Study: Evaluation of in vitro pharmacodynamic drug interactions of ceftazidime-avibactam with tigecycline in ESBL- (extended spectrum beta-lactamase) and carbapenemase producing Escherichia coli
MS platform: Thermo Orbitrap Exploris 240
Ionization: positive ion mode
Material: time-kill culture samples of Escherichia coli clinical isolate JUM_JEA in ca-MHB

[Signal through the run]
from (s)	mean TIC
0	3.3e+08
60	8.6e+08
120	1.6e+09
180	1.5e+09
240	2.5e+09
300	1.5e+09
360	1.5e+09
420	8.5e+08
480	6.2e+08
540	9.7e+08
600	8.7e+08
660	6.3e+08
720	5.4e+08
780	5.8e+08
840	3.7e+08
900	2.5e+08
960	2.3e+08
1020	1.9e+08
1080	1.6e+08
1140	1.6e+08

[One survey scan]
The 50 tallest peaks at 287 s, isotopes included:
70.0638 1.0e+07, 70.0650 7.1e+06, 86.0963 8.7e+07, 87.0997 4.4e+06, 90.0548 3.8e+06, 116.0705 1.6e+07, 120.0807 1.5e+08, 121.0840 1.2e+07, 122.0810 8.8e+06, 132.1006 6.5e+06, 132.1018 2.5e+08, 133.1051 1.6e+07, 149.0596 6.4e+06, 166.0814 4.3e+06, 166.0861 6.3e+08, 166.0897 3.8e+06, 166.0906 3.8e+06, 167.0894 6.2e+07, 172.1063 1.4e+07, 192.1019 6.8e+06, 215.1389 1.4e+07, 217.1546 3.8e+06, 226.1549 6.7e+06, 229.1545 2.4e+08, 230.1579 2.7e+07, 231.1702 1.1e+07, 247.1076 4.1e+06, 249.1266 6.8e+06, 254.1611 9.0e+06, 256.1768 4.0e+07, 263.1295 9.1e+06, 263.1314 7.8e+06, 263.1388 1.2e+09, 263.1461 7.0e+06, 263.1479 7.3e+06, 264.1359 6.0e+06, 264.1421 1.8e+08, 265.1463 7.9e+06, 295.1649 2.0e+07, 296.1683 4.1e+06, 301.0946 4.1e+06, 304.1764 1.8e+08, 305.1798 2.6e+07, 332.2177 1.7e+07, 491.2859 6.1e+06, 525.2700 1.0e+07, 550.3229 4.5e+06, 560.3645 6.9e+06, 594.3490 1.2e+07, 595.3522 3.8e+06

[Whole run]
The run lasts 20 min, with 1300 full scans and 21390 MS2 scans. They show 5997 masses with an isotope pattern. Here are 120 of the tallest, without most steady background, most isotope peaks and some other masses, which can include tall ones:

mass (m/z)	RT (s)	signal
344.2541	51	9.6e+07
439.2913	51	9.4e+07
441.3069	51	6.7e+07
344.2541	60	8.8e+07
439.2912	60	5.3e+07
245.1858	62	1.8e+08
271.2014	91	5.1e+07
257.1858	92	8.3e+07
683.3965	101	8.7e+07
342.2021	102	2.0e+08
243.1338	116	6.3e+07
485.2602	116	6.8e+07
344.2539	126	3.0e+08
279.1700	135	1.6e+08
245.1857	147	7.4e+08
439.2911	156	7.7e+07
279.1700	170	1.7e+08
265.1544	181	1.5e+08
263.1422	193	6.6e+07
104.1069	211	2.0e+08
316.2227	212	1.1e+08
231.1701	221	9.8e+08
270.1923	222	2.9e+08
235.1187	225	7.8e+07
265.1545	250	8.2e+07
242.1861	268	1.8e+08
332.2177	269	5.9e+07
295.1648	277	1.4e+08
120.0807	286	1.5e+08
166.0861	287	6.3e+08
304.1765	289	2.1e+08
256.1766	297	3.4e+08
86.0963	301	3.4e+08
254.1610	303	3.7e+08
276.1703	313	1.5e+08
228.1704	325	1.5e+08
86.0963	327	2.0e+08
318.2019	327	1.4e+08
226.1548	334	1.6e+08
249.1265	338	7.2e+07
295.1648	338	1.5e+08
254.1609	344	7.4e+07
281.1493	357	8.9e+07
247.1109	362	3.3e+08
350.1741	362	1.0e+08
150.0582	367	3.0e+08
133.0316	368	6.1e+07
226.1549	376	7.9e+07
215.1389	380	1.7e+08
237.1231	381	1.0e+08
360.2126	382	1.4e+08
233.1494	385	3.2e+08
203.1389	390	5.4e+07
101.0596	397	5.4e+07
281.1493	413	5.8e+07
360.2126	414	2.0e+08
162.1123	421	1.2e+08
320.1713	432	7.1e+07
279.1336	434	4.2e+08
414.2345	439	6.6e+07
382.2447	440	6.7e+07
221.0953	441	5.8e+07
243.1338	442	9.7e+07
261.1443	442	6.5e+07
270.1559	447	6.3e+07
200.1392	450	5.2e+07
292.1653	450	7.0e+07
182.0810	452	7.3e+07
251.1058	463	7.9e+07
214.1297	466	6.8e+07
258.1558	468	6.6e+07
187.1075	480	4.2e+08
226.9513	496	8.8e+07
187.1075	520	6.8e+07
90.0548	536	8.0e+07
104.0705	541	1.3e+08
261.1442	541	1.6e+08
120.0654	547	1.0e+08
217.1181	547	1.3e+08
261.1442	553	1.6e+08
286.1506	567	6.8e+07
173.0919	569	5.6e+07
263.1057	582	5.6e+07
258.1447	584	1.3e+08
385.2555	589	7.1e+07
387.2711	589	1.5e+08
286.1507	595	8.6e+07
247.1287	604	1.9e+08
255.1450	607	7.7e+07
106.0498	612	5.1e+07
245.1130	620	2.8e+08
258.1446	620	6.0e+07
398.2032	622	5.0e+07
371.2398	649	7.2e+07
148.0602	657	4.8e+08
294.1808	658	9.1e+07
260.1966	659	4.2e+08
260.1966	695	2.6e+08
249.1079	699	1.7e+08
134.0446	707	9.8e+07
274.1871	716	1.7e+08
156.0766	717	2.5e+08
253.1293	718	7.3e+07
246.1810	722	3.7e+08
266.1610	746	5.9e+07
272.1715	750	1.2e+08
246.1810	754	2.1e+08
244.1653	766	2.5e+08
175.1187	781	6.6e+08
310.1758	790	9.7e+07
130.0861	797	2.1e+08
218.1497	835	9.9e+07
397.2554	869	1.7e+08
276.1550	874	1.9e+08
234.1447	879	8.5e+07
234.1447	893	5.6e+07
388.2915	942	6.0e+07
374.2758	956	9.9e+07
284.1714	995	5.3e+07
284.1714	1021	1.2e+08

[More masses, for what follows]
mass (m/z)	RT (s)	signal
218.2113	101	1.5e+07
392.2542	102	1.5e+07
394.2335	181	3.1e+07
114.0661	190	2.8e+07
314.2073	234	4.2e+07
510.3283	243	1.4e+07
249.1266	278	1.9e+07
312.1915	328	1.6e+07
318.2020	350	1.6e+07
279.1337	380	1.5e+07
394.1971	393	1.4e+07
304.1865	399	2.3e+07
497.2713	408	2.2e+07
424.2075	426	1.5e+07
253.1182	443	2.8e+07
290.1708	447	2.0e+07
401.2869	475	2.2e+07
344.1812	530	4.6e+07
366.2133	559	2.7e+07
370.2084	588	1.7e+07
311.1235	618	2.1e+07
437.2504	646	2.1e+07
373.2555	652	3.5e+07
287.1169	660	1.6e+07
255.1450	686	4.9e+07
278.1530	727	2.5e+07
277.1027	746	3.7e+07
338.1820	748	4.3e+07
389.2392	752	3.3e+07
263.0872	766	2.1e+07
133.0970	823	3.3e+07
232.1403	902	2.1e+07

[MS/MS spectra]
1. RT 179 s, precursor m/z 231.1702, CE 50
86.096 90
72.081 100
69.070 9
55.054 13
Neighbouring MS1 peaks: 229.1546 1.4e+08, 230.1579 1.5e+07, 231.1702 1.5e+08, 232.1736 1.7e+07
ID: [M+H]+ of ValylIsoleucine (C11H22N2O3); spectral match. C(N)(C(=O)NC(C(=O)O)C(C)CC)C(C)C A positional isomer or stereoisomer could give the same spectrum. (Organic acids and derivatives > Carboxylic acids and derivatives).
Peak assignments: 55.054: C4H7+ | 72.081: C4H10N+ | 86.096: C5H12N+

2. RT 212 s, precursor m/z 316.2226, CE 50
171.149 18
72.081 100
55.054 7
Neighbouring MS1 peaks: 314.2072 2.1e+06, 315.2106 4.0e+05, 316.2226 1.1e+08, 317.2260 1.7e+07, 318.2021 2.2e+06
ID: [M+H]+ of C15H29N3O4; probably CC(C)C(N)C(=O)NC(C(=O)NC(C(=O)O)C(C)C)C(C)C or a near isomer. Class: Polypeptides.
Peak assignments: 55.054: C4H7+ | 72.081: C4H10N+ | 171.149: C9H19N2O+

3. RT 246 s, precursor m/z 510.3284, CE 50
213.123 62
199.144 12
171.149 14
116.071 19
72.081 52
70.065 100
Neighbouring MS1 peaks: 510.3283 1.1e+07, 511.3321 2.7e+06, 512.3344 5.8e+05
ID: [M+H]+ of C25H43N5O6; a weak lead is CC(C)C(N)C(=O)NC(C(=O)NC(C(=O)N1CCCC1C(=O)N1CCCC1C(=O)O)C(C)C)C(C)C or something close to it. Class: Polypeptides.
Candidates for C25H43N5O6 [M+H]+, with the chance of each: CC(C)C(N)C(=O)NC(C(=O)NC(C(=O)N1CCCC1C(=O)N1CCCC1C(=O)O)C(C)C)C(C)C 47% | none of these 53%
Peak assignments: 70.065: C4H8N+ | 72.081: C4H10N+ | 116.071: C5H10NO2+ | 171.149: C9H19N2O+ | 199.144: C10H19N2O2+ | 213.123: C10H17N2O3+

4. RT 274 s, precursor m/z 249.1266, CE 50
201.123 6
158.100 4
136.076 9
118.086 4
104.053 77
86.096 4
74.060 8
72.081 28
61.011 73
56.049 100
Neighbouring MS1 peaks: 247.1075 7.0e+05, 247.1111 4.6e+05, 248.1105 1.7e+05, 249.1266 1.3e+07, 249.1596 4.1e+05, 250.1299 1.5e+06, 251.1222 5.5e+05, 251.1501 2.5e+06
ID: Tentative: met-val (C10H20N2O3S, [M+H]+), CSCCC(N)C(=O)NC(C(=O)O)C(C)C, or a close isomer. Class: Organic acids and derivatives / Carboxylic acids and derivatives.
Peak assignments: 56.049: C3H6N+ | 61.011: C2H5S+ | 72.081: C4H10N+ | 74.060: C3H8NO+ | 86.096: C5H12N+ | 104.053: C4H10NS+ | 118.086: C5H12NO2+ | 136.076: C8H10NO+ | 158.100: C8H16NS+ | 201.123: C9H17N2O3+

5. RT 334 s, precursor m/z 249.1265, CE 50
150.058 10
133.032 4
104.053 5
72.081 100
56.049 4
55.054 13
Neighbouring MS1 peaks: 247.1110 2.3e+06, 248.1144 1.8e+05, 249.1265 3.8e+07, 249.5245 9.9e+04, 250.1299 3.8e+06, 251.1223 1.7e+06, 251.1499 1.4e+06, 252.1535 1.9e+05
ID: [M+H]+ of C10H20N2O3S; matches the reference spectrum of CSCCC(NC(=O)C(N)C(C)C)C(=O)O. Class: Carboxylic acids and derivatives.
Peak assignments: 55.054: C4H7+ | 56.049: C3H6N+ | 72.081: C4H10N+ valine immonium | 104.053: C4H10NS+ | 133.032: C5H9O2S+ (piece *C(CCSC)C(=O)O) | 150.058: C5H12NO2S+ (piece *NC(CCSC)C(=O)O)

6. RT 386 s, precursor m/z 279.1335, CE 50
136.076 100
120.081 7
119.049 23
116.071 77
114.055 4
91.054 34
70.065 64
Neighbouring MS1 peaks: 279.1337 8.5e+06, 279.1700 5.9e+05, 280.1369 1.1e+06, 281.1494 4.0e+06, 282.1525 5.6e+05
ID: tyrosyl-proline, C14H18N2O4, [M+H]+, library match (level 2). SMILES NC(Cc1ccc(O)cc1)C(=O)N1CCCC1C(=O)O. (Organic acids and derivatives / Carboxylic acids and derivatives).
Peak assignments: 70.065: C4H8N+ pyrrolinium (proline/pyrrolidine immonium) | 91.054: C7H7+ benzyl/tropylium | 114.055: C5H8NO2+ (piece *N1CCCC1C(=O)O) | 116.071: C5H10NO2+ (piece *N1CCCC1C(=O)O) | 119.049: C8H7O+ | 120.081: C8H10N+ phenylalanine immonium | 136.076: C8H10NO+ tyrosine immonium

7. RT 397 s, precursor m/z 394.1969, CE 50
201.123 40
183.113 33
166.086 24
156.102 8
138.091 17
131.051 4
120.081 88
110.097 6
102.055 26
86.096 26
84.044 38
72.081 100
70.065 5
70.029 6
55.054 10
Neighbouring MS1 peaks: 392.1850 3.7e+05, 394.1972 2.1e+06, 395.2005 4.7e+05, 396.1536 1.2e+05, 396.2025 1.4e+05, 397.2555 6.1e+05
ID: C19H27N3O6, [M+H]+: Glu-Val-Phe or an isomer (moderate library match). C(CC(=O)O)C(N)C(=O)NC(C(=O)NC(Cc1ccccc1)C(=O)O)C(C)C. Belongs to Organic Polymers > Polypeptides.
Peak assignments: 55.054: C4H7+ | 70.065: C4H8N+ | 72.081: C4H10N+ | 84.044: C4H6NO+ | 86.096: C5H12N+ | 102.055: C4H8NO2+ | 120.081: C8H10N+ | 138.091: C8H12NO+ | 156.102: C8H14NO2+ | 166.086: C9H12NO2+ | 183.113: C9H15N2O2+ | 201.123: C9H17N2O3+

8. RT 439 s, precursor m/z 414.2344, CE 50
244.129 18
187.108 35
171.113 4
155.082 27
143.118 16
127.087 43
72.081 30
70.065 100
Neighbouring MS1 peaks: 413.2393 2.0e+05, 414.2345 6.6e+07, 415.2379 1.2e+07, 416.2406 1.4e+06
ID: [M+H]+ of C18H31N5O6; a weak lead is CC(N)C(=O)NC(C(=O)NCC(=O)N1CCCC1C(=O)NC(C)C(=O)O)C(C)C or something close to it. Class: Polypeptides.
Candidates for C18H31N5O6 [M+H]+, with the chance of each: CC(N)C(=O)NC(C(=O)NCC(=O)N1CCCC1C(=O)NC(C)C(=O)O)C(C)C 39% | CC(NC(=O)C1CCCN1C(=O)CNC(=O)C(C)NC(=O)C(N)C(C)C)C(=O)O (in silico) 3% | none of these 58%
Peak assignments: 70.065: C4H8N+ | 72.081: C4H10N+ | 127.087: C6H11N2O+ | 143.118: C7H15N2O+ | 155.082: C7H11N2O2+ | 171.113: C8H15N2O2+ | 187.108: C8H15N2O3+ | 244.129: C10H18N3O4+

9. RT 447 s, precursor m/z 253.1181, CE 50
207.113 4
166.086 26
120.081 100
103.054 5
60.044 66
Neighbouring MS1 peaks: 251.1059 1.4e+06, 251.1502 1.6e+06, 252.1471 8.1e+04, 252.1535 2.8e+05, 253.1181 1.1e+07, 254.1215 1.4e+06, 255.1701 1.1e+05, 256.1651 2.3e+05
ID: Level 3: C12H16N2O4 | [M+H]+ | Ser-phe or isomer | NC(CO)C(=O)NC(Cc1ccccc1)C(=O)O. Belongs to Organic acids and derivatives / Carboxylic acids and derivatives.
Peak assignments: 60.044: C2H6NO+ | 120.081: C8H10N+ | 166.086: C9H12NO2+ | 207.113: C11H15N2O2+

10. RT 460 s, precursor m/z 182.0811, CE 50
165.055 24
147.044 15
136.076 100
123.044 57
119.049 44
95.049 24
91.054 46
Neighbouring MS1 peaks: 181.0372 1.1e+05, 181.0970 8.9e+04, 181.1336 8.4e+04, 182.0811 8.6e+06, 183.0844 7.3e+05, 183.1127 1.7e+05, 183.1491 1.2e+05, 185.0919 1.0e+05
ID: Level 2: Tyrosine | C9H11NO3 | [M+H]+ | NC(Cc1ccc(O)cc1)C(=O)O. Compound class: Carboxylic acids and derivatives.
Peak assignments: 91.054: C7H7+ | 95.049: C6H7O+ | 119.049: C8H7O+ | 123.044: C7H7O2+ | 136.076: C8H10NO+ | 147.044: C9H7O2+ | 165.055: C9H9O3+

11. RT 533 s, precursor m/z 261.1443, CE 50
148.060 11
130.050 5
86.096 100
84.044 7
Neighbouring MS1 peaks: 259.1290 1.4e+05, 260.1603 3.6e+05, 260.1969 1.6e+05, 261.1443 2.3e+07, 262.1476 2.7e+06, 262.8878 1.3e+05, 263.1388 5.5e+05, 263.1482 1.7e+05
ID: C11H20N2O5, seen as [M+H]+. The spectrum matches Leu-Glu, CC(C)CC(N)C(=O)NC(CCC(=O)O)C(=O)O (MSI level 2). Alternative with the same formula: Isoleucylglutamate (CCC(C)C(N)C(=O)NC(CCC(=O)O)C(=O)O). Compound class: Organic acids and derivatives / Carboxylic acids and derivatives.
Peak assignments: 84.044: C4H6NO+ | 86.096: C5H12N+ | 130.050: C5H8NO3+ | 148.060: C5H10NO4+

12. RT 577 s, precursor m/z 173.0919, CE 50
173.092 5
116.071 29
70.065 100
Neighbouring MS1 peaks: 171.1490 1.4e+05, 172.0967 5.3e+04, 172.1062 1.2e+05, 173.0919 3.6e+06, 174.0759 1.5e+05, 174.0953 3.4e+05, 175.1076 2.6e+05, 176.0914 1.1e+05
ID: [M+H]+ of C7H12N2O3: Glycyl-L-proline, NCC(=O)N1CCCC1C(=O)O, or an isomer much like it. Class: Carboxylic acids and derivatives.
Peak assignments: 70.065: C4H8N+ | 116.071: C5H10NO2+ | 173.092: C7H13N2O3+ (precursor)

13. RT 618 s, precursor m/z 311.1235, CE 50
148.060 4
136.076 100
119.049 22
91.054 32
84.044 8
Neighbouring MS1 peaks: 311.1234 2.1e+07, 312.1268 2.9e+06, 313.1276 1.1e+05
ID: [M+H]+ of C14H18N2O6; probably tyrosylglutamic acid, NC(Cc1ccc(O)cc1)C(=O)NC(CCC(=O)O)C(=O)O or a near isomer. Class: Carboxylic acids and derivatives.
Peak assignments: 84.044: C4H6NO+ | 91.054: C7H7+ | 119.049: C8H7O+ | 136.076: C8H10NO+ | 148.060: C5H10NO4+

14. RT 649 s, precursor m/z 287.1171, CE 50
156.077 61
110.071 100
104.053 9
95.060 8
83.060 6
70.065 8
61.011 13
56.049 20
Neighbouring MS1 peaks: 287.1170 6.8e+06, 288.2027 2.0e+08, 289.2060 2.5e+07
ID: [M+H]+ of C11H18N4O3S; probably methionylhistidine, CSCCC(N)C(=O)NC(Cc1cnc[nH]1)C(=O)O or a near isomer. Class: Carboxylic acids and derivatives.
Peak assignments: 56.049: C3H6N+ | 61.011: C2H5S+ | 70.065: C4H8N+ | 83.060: C4H7N2+ | 95.060: C5H7N2+ | 104.053: C4H10NS+ | 110.071: C5H8N3+ | 156.077: C6H10N3O2+

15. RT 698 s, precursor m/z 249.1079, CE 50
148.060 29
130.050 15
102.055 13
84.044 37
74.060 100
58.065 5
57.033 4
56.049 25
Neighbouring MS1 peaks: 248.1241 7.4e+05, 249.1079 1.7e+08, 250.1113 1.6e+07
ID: [M+H]+ of C9H16N2O6; probably Thr-Glu, CC(O)C(N)C(=O)NC(CCC(=O)O)C(=O)O or a near isomer. Class: Carboxylic acids and derivatives.
Peak assignments: 56.049: C3H6N+ | 57.033: C3H5O+ | 58.065: C3H8N+ | 74.060: C3H8NO+ | 84.044: C4H6NO+ | 102.055: C4H8NO2+ | 130.050: C5H8NO3+ | 148.060: C5H10NO4+

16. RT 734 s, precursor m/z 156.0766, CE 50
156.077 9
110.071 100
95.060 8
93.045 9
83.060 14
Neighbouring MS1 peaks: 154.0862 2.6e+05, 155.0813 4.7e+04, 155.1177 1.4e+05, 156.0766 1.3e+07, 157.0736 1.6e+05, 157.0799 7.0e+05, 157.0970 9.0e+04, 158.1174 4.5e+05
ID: Neutral formula C6H9N3O2 ([M+H]+); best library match histidine, SMILES NC(Cc1cnc[nH]1)C(=O)O. Compound class: Carboxylic acids and derivatives.
Peak assignments: 83.060: C4H7N2+ (piece *Cc1cnc[nH]1) | 93.045: C5H5N2+ | 95.060: C5H7N2+ | 110.071: C5H8N3+ histidine immonium | 156.077: C6H10N3O2+ (precursor)

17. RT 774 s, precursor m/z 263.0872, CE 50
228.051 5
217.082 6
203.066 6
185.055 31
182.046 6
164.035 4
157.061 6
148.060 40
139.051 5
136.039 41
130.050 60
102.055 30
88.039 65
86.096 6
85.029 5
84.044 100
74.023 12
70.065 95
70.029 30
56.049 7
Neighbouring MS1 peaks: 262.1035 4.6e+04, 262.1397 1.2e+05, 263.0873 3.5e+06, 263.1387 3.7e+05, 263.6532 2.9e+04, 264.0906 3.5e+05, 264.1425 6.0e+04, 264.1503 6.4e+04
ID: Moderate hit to Asp-Glu, C(=O)(O)CC(N)C(=O)NC(CCC(=O)O)C(=O)O; C9H14N2O7 as [M+H]+. The formula is firmer than the structure. Belongs to Organic acids and derivatives > Carboxylic acids and derivatives.
Peak assignments: 70.029: C3H4NO+ | 84.044: C4H6NO+ | 85.029: C4H5O2+ | 88.039: C3H6NO2+ | 102.055: C4H8NO2+ | 130.050: C5H8NO3+ | 136.039: C7H6NO2+ | 148.060: C5H10NO4+ | 157.061: C6H9N2O3+ | 164.035: C8H6NO3+ | 182.046: C8H8NO4+ | 185.055: C7H9N2O4+ | 203.066: C7H11N2O5+ | 217.082: C8H13N2O5+ | 228.051: C9H10NO6+

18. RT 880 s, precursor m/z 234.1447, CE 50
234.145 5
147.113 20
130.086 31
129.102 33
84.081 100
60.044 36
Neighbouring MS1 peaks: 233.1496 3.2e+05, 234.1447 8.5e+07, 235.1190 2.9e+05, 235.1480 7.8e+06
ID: [M+H]+ of C9H19N3O4; probably Seryl-lysine, NCCCCC(NC(=O)C(N)CO)C(=O)O or a near isomer. Class: Carboxylic acids and derivatives.
Peak assignments: 60.044: C2H6NO+ | 84.081: C5H10N+ | 129.102: C6H13N2O+ | 130.086: C6H12NO2+ | 147.113: C6H15N2O2+ | 234.145: C9H20N3O4+ (precursor)

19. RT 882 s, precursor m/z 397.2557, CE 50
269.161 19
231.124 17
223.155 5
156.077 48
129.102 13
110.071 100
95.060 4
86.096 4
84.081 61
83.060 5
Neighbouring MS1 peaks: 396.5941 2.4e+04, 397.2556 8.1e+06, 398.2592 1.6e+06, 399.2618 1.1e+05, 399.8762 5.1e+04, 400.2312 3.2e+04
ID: [M+H]+ of C18H32N6O4; a weak lead is CC(C)CC(NC(=O)C(Cc1cnc[nH]1)NC(=O)C(N)CCCCN)C(=O)O or something close to it. Class: Polypeptides.
Peak assignments: 83.060: C4H7N2+ | 84.081: C5H10N+ | 86.096: C5H12N+ | 95.060: C5H7N2+ | 110.071: C5H8N3+ | 129.102: C6H13N2O+ | 156.077: C6H10N3O2+ | 223.155: C11H19N4O+ | 269.161: C12H21N4O3+

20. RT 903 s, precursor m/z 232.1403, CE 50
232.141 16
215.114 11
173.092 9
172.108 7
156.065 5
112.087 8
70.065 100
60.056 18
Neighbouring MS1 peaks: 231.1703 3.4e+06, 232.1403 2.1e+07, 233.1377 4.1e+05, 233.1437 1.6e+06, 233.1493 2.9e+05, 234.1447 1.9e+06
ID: [M+H]+ of C8H17N5O3; a weak lead is Arginylglycine, N=C(N)NCCCC(N)C(=O)NCC(=O)O or something close to it. Class: Carboxylic acids and derivatives.
Peak assignments: 70.065: C4H8N+ | 112.087: C5H10N3+ | 172.108: C7H14N3O2+ | 173.092: C7H13N2O3+ | 215.114: C8H15N4O3+ | 232.141: C8H18N5O3+ (precursor)

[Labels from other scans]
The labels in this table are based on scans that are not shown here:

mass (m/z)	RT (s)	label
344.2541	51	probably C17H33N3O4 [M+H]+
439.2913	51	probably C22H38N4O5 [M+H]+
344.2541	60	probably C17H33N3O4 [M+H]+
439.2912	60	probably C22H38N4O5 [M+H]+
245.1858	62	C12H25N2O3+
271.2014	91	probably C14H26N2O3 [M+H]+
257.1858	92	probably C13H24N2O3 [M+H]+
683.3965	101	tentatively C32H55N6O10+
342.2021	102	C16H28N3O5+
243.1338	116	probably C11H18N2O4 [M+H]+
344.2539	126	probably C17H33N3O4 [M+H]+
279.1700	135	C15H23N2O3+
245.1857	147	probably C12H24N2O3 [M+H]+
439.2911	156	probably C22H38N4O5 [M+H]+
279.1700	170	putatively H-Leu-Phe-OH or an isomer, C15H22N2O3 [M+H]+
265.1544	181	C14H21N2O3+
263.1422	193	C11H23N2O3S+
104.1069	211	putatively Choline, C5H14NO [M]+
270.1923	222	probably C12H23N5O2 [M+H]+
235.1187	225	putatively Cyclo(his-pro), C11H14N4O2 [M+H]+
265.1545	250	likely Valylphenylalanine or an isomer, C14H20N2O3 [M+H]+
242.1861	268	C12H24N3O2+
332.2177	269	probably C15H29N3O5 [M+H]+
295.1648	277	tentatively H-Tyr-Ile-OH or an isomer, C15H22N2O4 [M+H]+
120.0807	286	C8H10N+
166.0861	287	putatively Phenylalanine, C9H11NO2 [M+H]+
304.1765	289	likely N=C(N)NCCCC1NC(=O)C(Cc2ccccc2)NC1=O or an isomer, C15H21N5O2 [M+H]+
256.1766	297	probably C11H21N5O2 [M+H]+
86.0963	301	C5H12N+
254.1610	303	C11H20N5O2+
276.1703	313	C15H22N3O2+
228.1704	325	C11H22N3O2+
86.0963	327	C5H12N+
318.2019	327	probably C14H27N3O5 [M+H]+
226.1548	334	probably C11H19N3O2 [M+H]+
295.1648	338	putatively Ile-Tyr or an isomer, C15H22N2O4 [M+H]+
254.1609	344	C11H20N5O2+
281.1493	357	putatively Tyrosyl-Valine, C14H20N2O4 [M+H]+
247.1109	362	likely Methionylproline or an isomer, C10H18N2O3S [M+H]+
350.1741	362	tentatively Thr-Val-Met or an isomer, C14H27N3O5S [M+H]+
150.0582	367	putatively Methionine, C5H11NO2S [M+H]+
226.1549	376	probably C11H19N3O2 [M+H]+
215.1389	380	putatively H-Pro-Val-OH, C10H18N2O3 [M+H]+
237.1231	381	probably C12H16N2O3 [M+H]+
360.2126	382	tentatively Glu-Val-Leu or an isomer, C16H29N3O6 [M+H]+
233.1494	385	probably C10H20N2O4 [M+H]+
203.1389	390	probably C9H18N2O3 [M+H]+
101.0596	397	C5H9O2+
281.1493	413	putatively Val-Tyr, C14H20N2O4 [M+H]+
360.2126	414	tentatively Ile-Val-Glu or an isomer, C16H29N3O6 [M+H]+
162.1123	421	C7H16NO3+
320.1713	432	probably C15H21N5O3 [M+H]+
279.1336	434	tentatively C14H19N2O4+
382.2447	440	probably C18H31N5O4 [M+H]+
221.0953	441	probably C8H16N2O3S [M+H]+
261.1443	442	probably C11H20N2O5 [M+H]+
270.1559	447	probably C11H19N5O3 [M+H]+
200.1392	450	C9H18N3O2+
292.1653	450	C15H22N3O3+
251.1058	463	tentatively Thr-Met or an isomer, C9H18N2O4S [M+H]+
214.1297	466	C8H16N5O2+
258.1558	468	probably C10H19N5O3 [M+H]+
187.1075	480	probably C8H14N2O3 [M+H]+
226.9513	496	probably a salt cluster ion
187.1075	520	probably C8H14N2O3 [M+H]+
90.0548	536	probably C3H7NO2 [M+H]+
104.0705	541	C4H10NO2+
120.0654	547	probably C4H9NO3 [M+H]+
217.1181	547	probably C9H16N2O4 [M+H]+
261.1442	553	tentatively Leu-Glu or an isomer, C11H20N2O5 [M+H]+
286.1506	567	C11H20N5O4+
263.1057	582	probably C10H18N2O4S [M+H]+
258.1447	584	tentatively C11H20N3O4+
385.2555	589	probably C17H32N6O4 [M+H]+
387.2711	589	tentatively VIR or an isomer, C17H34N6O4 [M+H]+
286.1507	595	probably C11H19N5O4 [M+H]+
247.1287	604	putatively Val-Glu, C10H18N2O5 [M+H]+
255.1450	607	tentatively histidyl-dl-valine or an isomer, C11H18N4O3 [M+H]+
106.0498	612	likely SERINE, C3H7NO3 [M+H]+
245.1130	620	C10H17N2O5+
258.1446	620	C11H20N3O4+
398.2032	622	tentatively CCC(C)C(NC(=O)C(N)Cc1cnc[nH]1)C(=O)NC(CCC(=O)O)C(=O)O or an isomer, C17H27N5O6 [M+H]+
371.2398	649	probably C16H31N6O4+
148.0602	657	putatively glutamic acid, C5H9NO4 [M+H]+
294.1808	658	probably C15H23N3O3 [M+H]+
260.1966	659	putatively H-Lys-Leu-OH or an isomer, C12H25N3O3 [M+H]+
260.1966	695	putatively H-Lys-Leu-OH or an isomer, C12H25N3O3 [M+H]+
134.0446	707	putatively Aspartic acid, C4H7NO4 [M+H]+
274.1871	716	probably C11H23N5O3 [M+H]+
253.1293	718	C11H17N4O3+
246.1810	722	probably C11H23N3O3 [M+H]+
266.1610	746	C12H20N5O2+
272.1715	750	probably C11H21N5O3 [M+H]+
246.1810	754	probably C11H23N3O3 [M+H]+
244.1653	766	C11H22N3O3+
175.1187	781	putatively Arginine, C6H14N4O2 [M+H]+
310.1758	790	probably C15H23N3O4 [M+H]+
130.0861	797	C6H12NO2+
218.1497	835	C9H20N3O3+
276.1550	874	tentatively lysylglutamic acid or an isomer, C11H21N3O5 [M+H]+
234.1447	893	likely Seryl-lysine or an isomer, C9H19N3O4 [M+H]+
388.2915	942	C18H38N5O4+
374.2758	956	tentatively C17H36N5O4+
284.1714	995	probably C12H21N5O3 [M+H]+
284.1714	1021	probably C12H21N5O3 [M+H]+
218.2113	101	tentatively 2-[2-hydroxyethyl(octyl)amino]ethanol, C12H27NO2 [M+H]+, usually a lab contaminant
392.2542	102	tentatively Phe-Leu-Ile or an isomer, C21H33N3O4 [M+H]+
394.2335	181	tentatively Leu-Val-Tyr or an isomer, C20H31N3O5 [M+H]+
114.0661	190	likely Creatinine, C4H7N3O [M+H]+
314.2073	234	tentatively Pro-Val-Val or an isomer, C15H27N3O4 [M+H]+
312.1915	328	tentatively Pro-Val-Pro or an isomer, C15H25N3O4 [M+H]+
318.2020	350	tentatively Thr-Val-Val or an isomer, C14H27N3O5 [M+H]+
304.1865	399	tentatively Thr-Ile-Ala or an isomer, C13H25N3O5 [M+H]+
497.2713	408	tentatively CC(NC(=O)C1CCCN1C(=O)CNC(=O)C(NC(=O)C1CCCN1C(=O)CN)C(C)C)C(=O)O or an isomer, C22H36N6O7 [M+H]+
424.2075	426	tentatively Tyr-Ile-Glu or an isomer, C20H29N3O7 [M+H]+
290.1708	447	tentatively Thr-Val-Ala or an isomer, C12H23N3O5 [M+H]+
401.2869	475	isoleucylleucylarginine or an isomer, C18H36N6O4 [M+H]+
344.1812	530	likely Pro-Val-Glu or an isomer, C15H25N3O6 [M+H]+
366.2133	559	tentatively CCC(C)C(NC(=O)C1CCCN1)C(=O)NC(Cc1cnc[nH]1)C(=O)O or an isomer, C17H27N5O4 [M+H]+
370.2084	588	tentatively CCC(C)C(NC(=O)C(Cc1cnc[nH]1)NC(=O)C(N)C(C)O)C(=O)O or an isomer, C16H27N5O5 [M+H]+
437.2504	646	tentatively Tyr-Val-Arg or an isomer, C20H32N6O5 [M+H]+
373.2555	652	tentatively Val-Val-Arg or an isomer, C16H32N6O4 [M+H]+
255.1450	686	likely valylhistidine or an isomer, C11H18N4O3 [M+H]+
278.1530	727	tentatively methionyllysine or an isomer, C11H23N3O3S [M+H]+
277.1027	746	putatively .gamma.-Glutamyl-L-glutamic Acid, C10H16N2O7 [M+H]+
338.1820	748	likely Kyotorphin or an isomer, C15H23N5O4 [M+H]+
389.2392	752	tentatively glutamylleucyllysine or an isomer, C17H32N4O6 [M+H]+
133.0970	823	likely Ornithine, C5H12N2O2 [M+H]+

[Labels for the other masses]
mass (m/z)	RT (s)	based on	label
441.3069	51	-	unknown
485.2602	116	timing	probably [2M+H]+ of the molecule that gives 243.1338 (C11H18N2O4)
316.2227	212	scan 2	likely CC(C)C(N)C(=O)NC(C(=O)NC(C(=O)O)C(C)C)C(C)C or an isomer, C15H29N3O4 [M+H]+
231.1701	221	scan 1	putatively ValylIsoleucine or an isomer, C11H22N2O3 [M+H]+
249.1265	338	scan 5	putatively CSCCC(NC(=O)C(N)C(C)C)C(=O)O, C10H20N2O3S [M+H]+
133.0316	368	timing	probably [M+H-NH3]+ of the molecule that gives 150.0582 (putatively Methionine)
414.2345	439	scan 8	tentatively CC(N)C(=O)NC(C(=O)NCC(=O)N1CCCC1C(=O)NC(C)C(=O)O)C(C)C or an isomer, C18H31N5O6 [M+H]+
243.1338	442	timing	probably [M+H-H2O]+ of the molecule that gives 261.1443 (C11H20N2O5)
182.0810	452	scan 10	putatively Tyrosine, C9H11NO3 [M+H]+
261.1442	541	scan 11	putatively Leu-Glu or an isomer, C11H20N2O5 [M+H]+
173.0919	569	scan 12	Glycyl-L-proline or an isomer, C7H12N2O3 [M+H]+
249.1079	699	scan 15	likely Thr-Glu or an isomer, C9H16N2O6 [M+H]+
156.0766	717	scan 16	putatively histidine, C6H9N3O2 [M+H]+
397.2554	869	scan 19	tentatively CC(C)CC(NC(=O)C(Cc1cnc[nH]1)NC(=O)C(N)CCCCN)C(=O)O or an isomer, C18H32N6O4 [M+H]+
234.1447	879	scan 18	likely Seryl-lysine or an isomer, C9H19N3O4 [M+H]+
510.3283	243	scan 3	tentatively CC(C)C(N)C(=O)NC(C(=O)NC(C(=O)N1CCCC1C(=O)N1CCCC1C(=O)O)C(C)C)C(C)C or an isomer, C25H43N5O6 [M+H]+
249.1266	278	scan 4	tentatively met-val or an isomer, C10H20N2O3S [M+H]+
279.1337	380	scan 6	putatively tyrosyl-proline, C14H18N2O4 [M+H]+
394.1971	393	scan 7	tentatively Glu-Val-Phe or an isomer, C19H27N3O6 [M+H]+
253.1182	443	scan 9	tentatively Ser-phe or an isomer, C12H16N2O4 [M+H]+
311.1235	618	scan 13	likely tyrosylglutamic acid or an isomer, C14H18N2O6 [M+H]+
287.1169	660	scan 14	likely methionylhistidine or an isomer, C11H18N4O3S [M+H]+
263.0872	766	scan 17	tentatively Asp-Glu or an isomer, C9H14N2O7 [M+H]+
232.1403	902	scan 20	tentatively Arginylglycine or an isomer, C8H17N5O3 [M+H]+

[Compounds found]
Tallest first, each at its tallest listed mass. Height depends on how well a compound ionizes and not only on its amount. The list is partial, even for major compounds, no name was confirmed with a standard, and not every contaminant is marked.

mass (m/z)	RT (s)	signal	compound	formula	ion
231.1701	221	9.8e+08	putatively ValylIsoleucine or an isomer	C11H22N2O3	[M+H]+
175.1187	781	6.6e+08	putatively Arginine	C6H14N4O2	[M+H]+
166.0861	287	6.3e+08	putatively Phenylalanine	C9H11NO2	[M+H]+
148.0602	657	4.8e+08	putatively glutamic acid	C5H9NO4	[M+H]+
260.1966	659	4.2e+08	putatively H-Lys-Leu-OH or an isomer	C12H25N3O3	[M+H]+
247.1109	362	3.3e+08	likely Methionylproline or an isomer	C10H18N2O3S	[M+H]+
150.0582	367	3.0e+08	putatively Methionine	C5H11NO2S	[M+H]+
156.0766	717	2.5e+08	putatively histidine	C6H9N3O2	[M+H]+
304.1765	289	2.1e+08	likely N=C(N)NCCCC1NC(=O)C(Cc2ccccc2)NC1=O or an isomer	C15H21N5O2	[M+H]+
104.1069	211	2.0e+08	putatively Choline	C5H14NO	[M]+
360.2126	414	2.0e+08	tentatively Ile-Val-Glu or an isomer	C16H29N3O6	[M+H]+
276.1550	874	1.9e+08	tentatively lysylglutamic acid or an isomer	C11H21N3O5	[M+H]+
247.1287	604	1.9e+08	putatively Val-Glu	C10H18N2O5	[M+H]+
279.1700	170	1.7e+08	putatively H-Leu-Phe-OH or an isomer	C15H22N2O3	[M+H]+
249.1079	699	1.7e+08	likely Thr-Glu or an isomer	C9H16N2O6	[M+H]+
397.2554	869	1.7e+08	tentatively CC(C)CC(NC(=O)C(Cc1cnc[nH]1)NC(=O)C(N)CCCCN)C(=O)O or an isomer	C18H32N6O4	[M+H]+
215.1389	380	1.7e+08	putatively H-Pro-Val-OH	C10H18N2O3	[M+H]+
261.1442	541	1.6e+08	putatively Leu-Glu or an isomer	C11H20N2O5	[M+H]+
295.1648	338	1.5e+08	putatively Ile-Tyr or an isomer	C15H22N2O4	[M+H]+
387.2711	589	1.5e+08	tentatively VIR or an isomer	C17H34N6O4	[M+H]+
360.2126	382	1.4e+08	tentatively Glu-Val-Leu or an isomer	C16H29N3O6	[M+H]+
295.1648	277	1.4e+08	tentatively H-Tyr-Ile-OH or an isomer	C15H22N2O4	[M+H]+
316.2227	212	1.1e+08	likely CC(C)C(N)C(=O)NC(C(=O)NC(C(=O)O)C(C)C)C(C)C or an isomer	C15H29N3O4	[M+H]+
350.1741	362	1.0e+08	tentatively Thr-Val-Met or an isomer	C14H27N3O5S	[M+H]+
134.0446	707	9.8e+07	putatively Aspartic acid	C4H7NO4	[M+H]+
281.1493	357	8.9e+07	putatively Tyrosyl-Valine	C14H20N2O4	[M+H]+
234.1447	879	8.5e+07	likely Seryl-lysine or an isomer	C9H19N3O4	[M+H]+
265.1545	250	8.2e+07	likely Valylphenylalanine or an isomer	C14H20N2O3	[M+H]+
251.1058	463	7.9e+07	tentatively Thr-Met or an isomer	C9H18N2O4S	[M+H]+
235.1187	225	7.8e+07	putatively Cyclo(his-pro)	C11H14N4O2	[M+H]+
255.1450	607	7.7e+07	tentatively histidyl-dl-valine or an isomer	C11H18N4O3	[M+H]+
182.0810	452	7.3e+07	putatively Tyrosine	C9H11NO3	[M+H]+
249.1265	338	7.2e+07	putatively CSCCC(NC(=O)C(N)C(C)C)C(=O)O	C10H20N2O3S	[M+H]+
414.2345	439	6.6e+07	tentatively CC(N)C(=O)NC(C(=O)NCC(=O)N1CCCC1C(=O)NC(C)C(=O)O)C(C)C or an isomer	C18H31N5O6	[M+H]+
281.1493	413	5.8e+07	putatively Val-Tyr	C14H20N2O4	[M+H]+
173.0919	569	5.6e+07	Glycyl-L-proline or an isomer	C7H12N2O3	[M+H]+
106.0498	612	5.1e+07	likely SERINE	C3H7NO3	[M+H]+
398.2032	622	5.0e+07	tentatively CCC(C)C(NC(=O)C(N)Cc1cnc[nH]1)C(=O)NC(CCC(=O)O)C(=O)O or an isomer	C17H27N5O6	[M+H]+
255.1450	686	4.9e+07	likely valylhistidine or an isomer	C11H18N4O3	[M+H]+
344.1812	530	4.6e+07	likely Pro-Val-Glu or an isomer	C15H25N3O6	[M+H]+
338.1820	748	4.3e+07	likely Kyotorphin or an isomer	C15H23N5O4	[M+H]+
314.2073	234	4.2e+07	tentatively Pro-Val-Val or an isomer	C15H27N3O4	[M+H]+
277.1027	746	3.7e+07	putatively .gamma.-Glutamyl-L-glutamic Acid	C10H16N2O7	[M+H]+
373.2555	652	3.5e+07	tentatively Val-Val-Arg or an isomer	C16H32N6O4	[M+H]+
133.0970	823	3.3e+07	likely Ornithine	C5H12N2O2	[M+H]+
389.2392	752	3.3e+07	tentatively glutamylleucyllysine or an isomer	C17H32N4O6	[M+H]+
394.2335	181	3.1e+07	tentatively Leu-Val-Tyr or an isomer	C20H31N3O5	[M+H]+
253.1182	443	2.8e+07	tentatively Ser-phe or an isomer	C12H16N2O4	[M+H]+
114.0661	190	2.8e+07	likely Creatinine	C4H7N3O	[M+H]+
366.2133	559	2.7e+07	tentatively CCC(C)C(NC(=O)C1CCCN1)C(=O)NC(Cc1cnc[nH]1)C(=O)O or an isomer	C17H27N5O4	[M+H]+
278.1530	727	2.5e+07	tentatively methionyllysine or an isomer	C11H23N3O3S	[M+H]+
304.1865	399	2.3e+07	tentatively Thr-Ile-Ala or an isomer	C13H25N3O5	[M+H]+
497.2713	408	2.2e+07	tentatively CC(NC(=O)C1CCCN1C(=O)CNC(=O)C(NC(=O)C1CCCN1C(=O)CN)C(C)C)C(=O)O or an isomer	C22H36N6O7	[M+H]+
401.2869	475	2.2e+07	isoleucylleucylarginine or an isomer	C18H36N6O4	[M+H]+
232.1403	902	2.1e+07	tentatively Arginylglycine or an isomer	C8H17N5O3	[M+H]+
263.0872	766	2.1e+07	tentatively Asp-Glu or an isomer	C9H14N2O7	[M+H]+
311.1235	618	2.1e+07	likely tyrosylglutamic acid or an isomer	C14H18N2O6	[M+H]+
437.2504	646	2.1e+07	tentatively Tyr-Val-Arg or an isomer	C20H32N6O5	[M+H]+
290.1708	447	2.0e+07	tentatively Thr-Val-Ala or an isomer	C12H23N3O5	[M+H]+
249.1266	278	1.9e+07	tentatively met-val or an isomer	C10H20N2O3S	[M+H]+
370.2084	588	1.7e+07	tentatively CCC(C)C(NC(=O)C(Cc1cnc[nH]1)NC(=O)C(N)C(C)O)C(=O)O or an isomer	C16H27N5O5	[M+H]+
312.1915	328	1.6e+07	tentatively Pro-Val-Pro or an isomer	C15H25N3O4	[M+H]+
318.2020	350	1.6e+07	tentatively Thr-Val-Val or an isomer	C14H27N3O5	[M+H]+
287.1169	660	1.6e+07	likely methionylhistidine or an isomer	C11H18N4O3S	[M+H]+
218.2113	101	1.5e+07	tentatively 2-[2-hydroxyethyl(octyl)amino]ethanol, usually a lab contaminant	C12H27NO2	[M+H]+
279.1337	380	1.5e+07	putatively tyrosyl-proline	C14H18N2O4	[M+H]+
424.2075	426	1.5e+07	tentatively Tyr-Ile-Glu or an isomer	C20H29N3O7	[M+H]+
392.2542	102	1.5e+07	tentatively Phe-Leu-Ile or an isomer	C21H33N3O4	[M+H]+
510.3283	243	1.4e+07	tentatively CC(C)C(N)C(=O)NC(C(=O)NC(C(=O)N1CCCC1C(=O)N1CCCC1C(=O)O)C(C)C)C(C)C or an isomer	C25H43N5O6	[M+H]+
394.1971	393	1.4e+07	tentatively Glu-Val-Phe or an isomer	C19H27N3O6	[M+H]+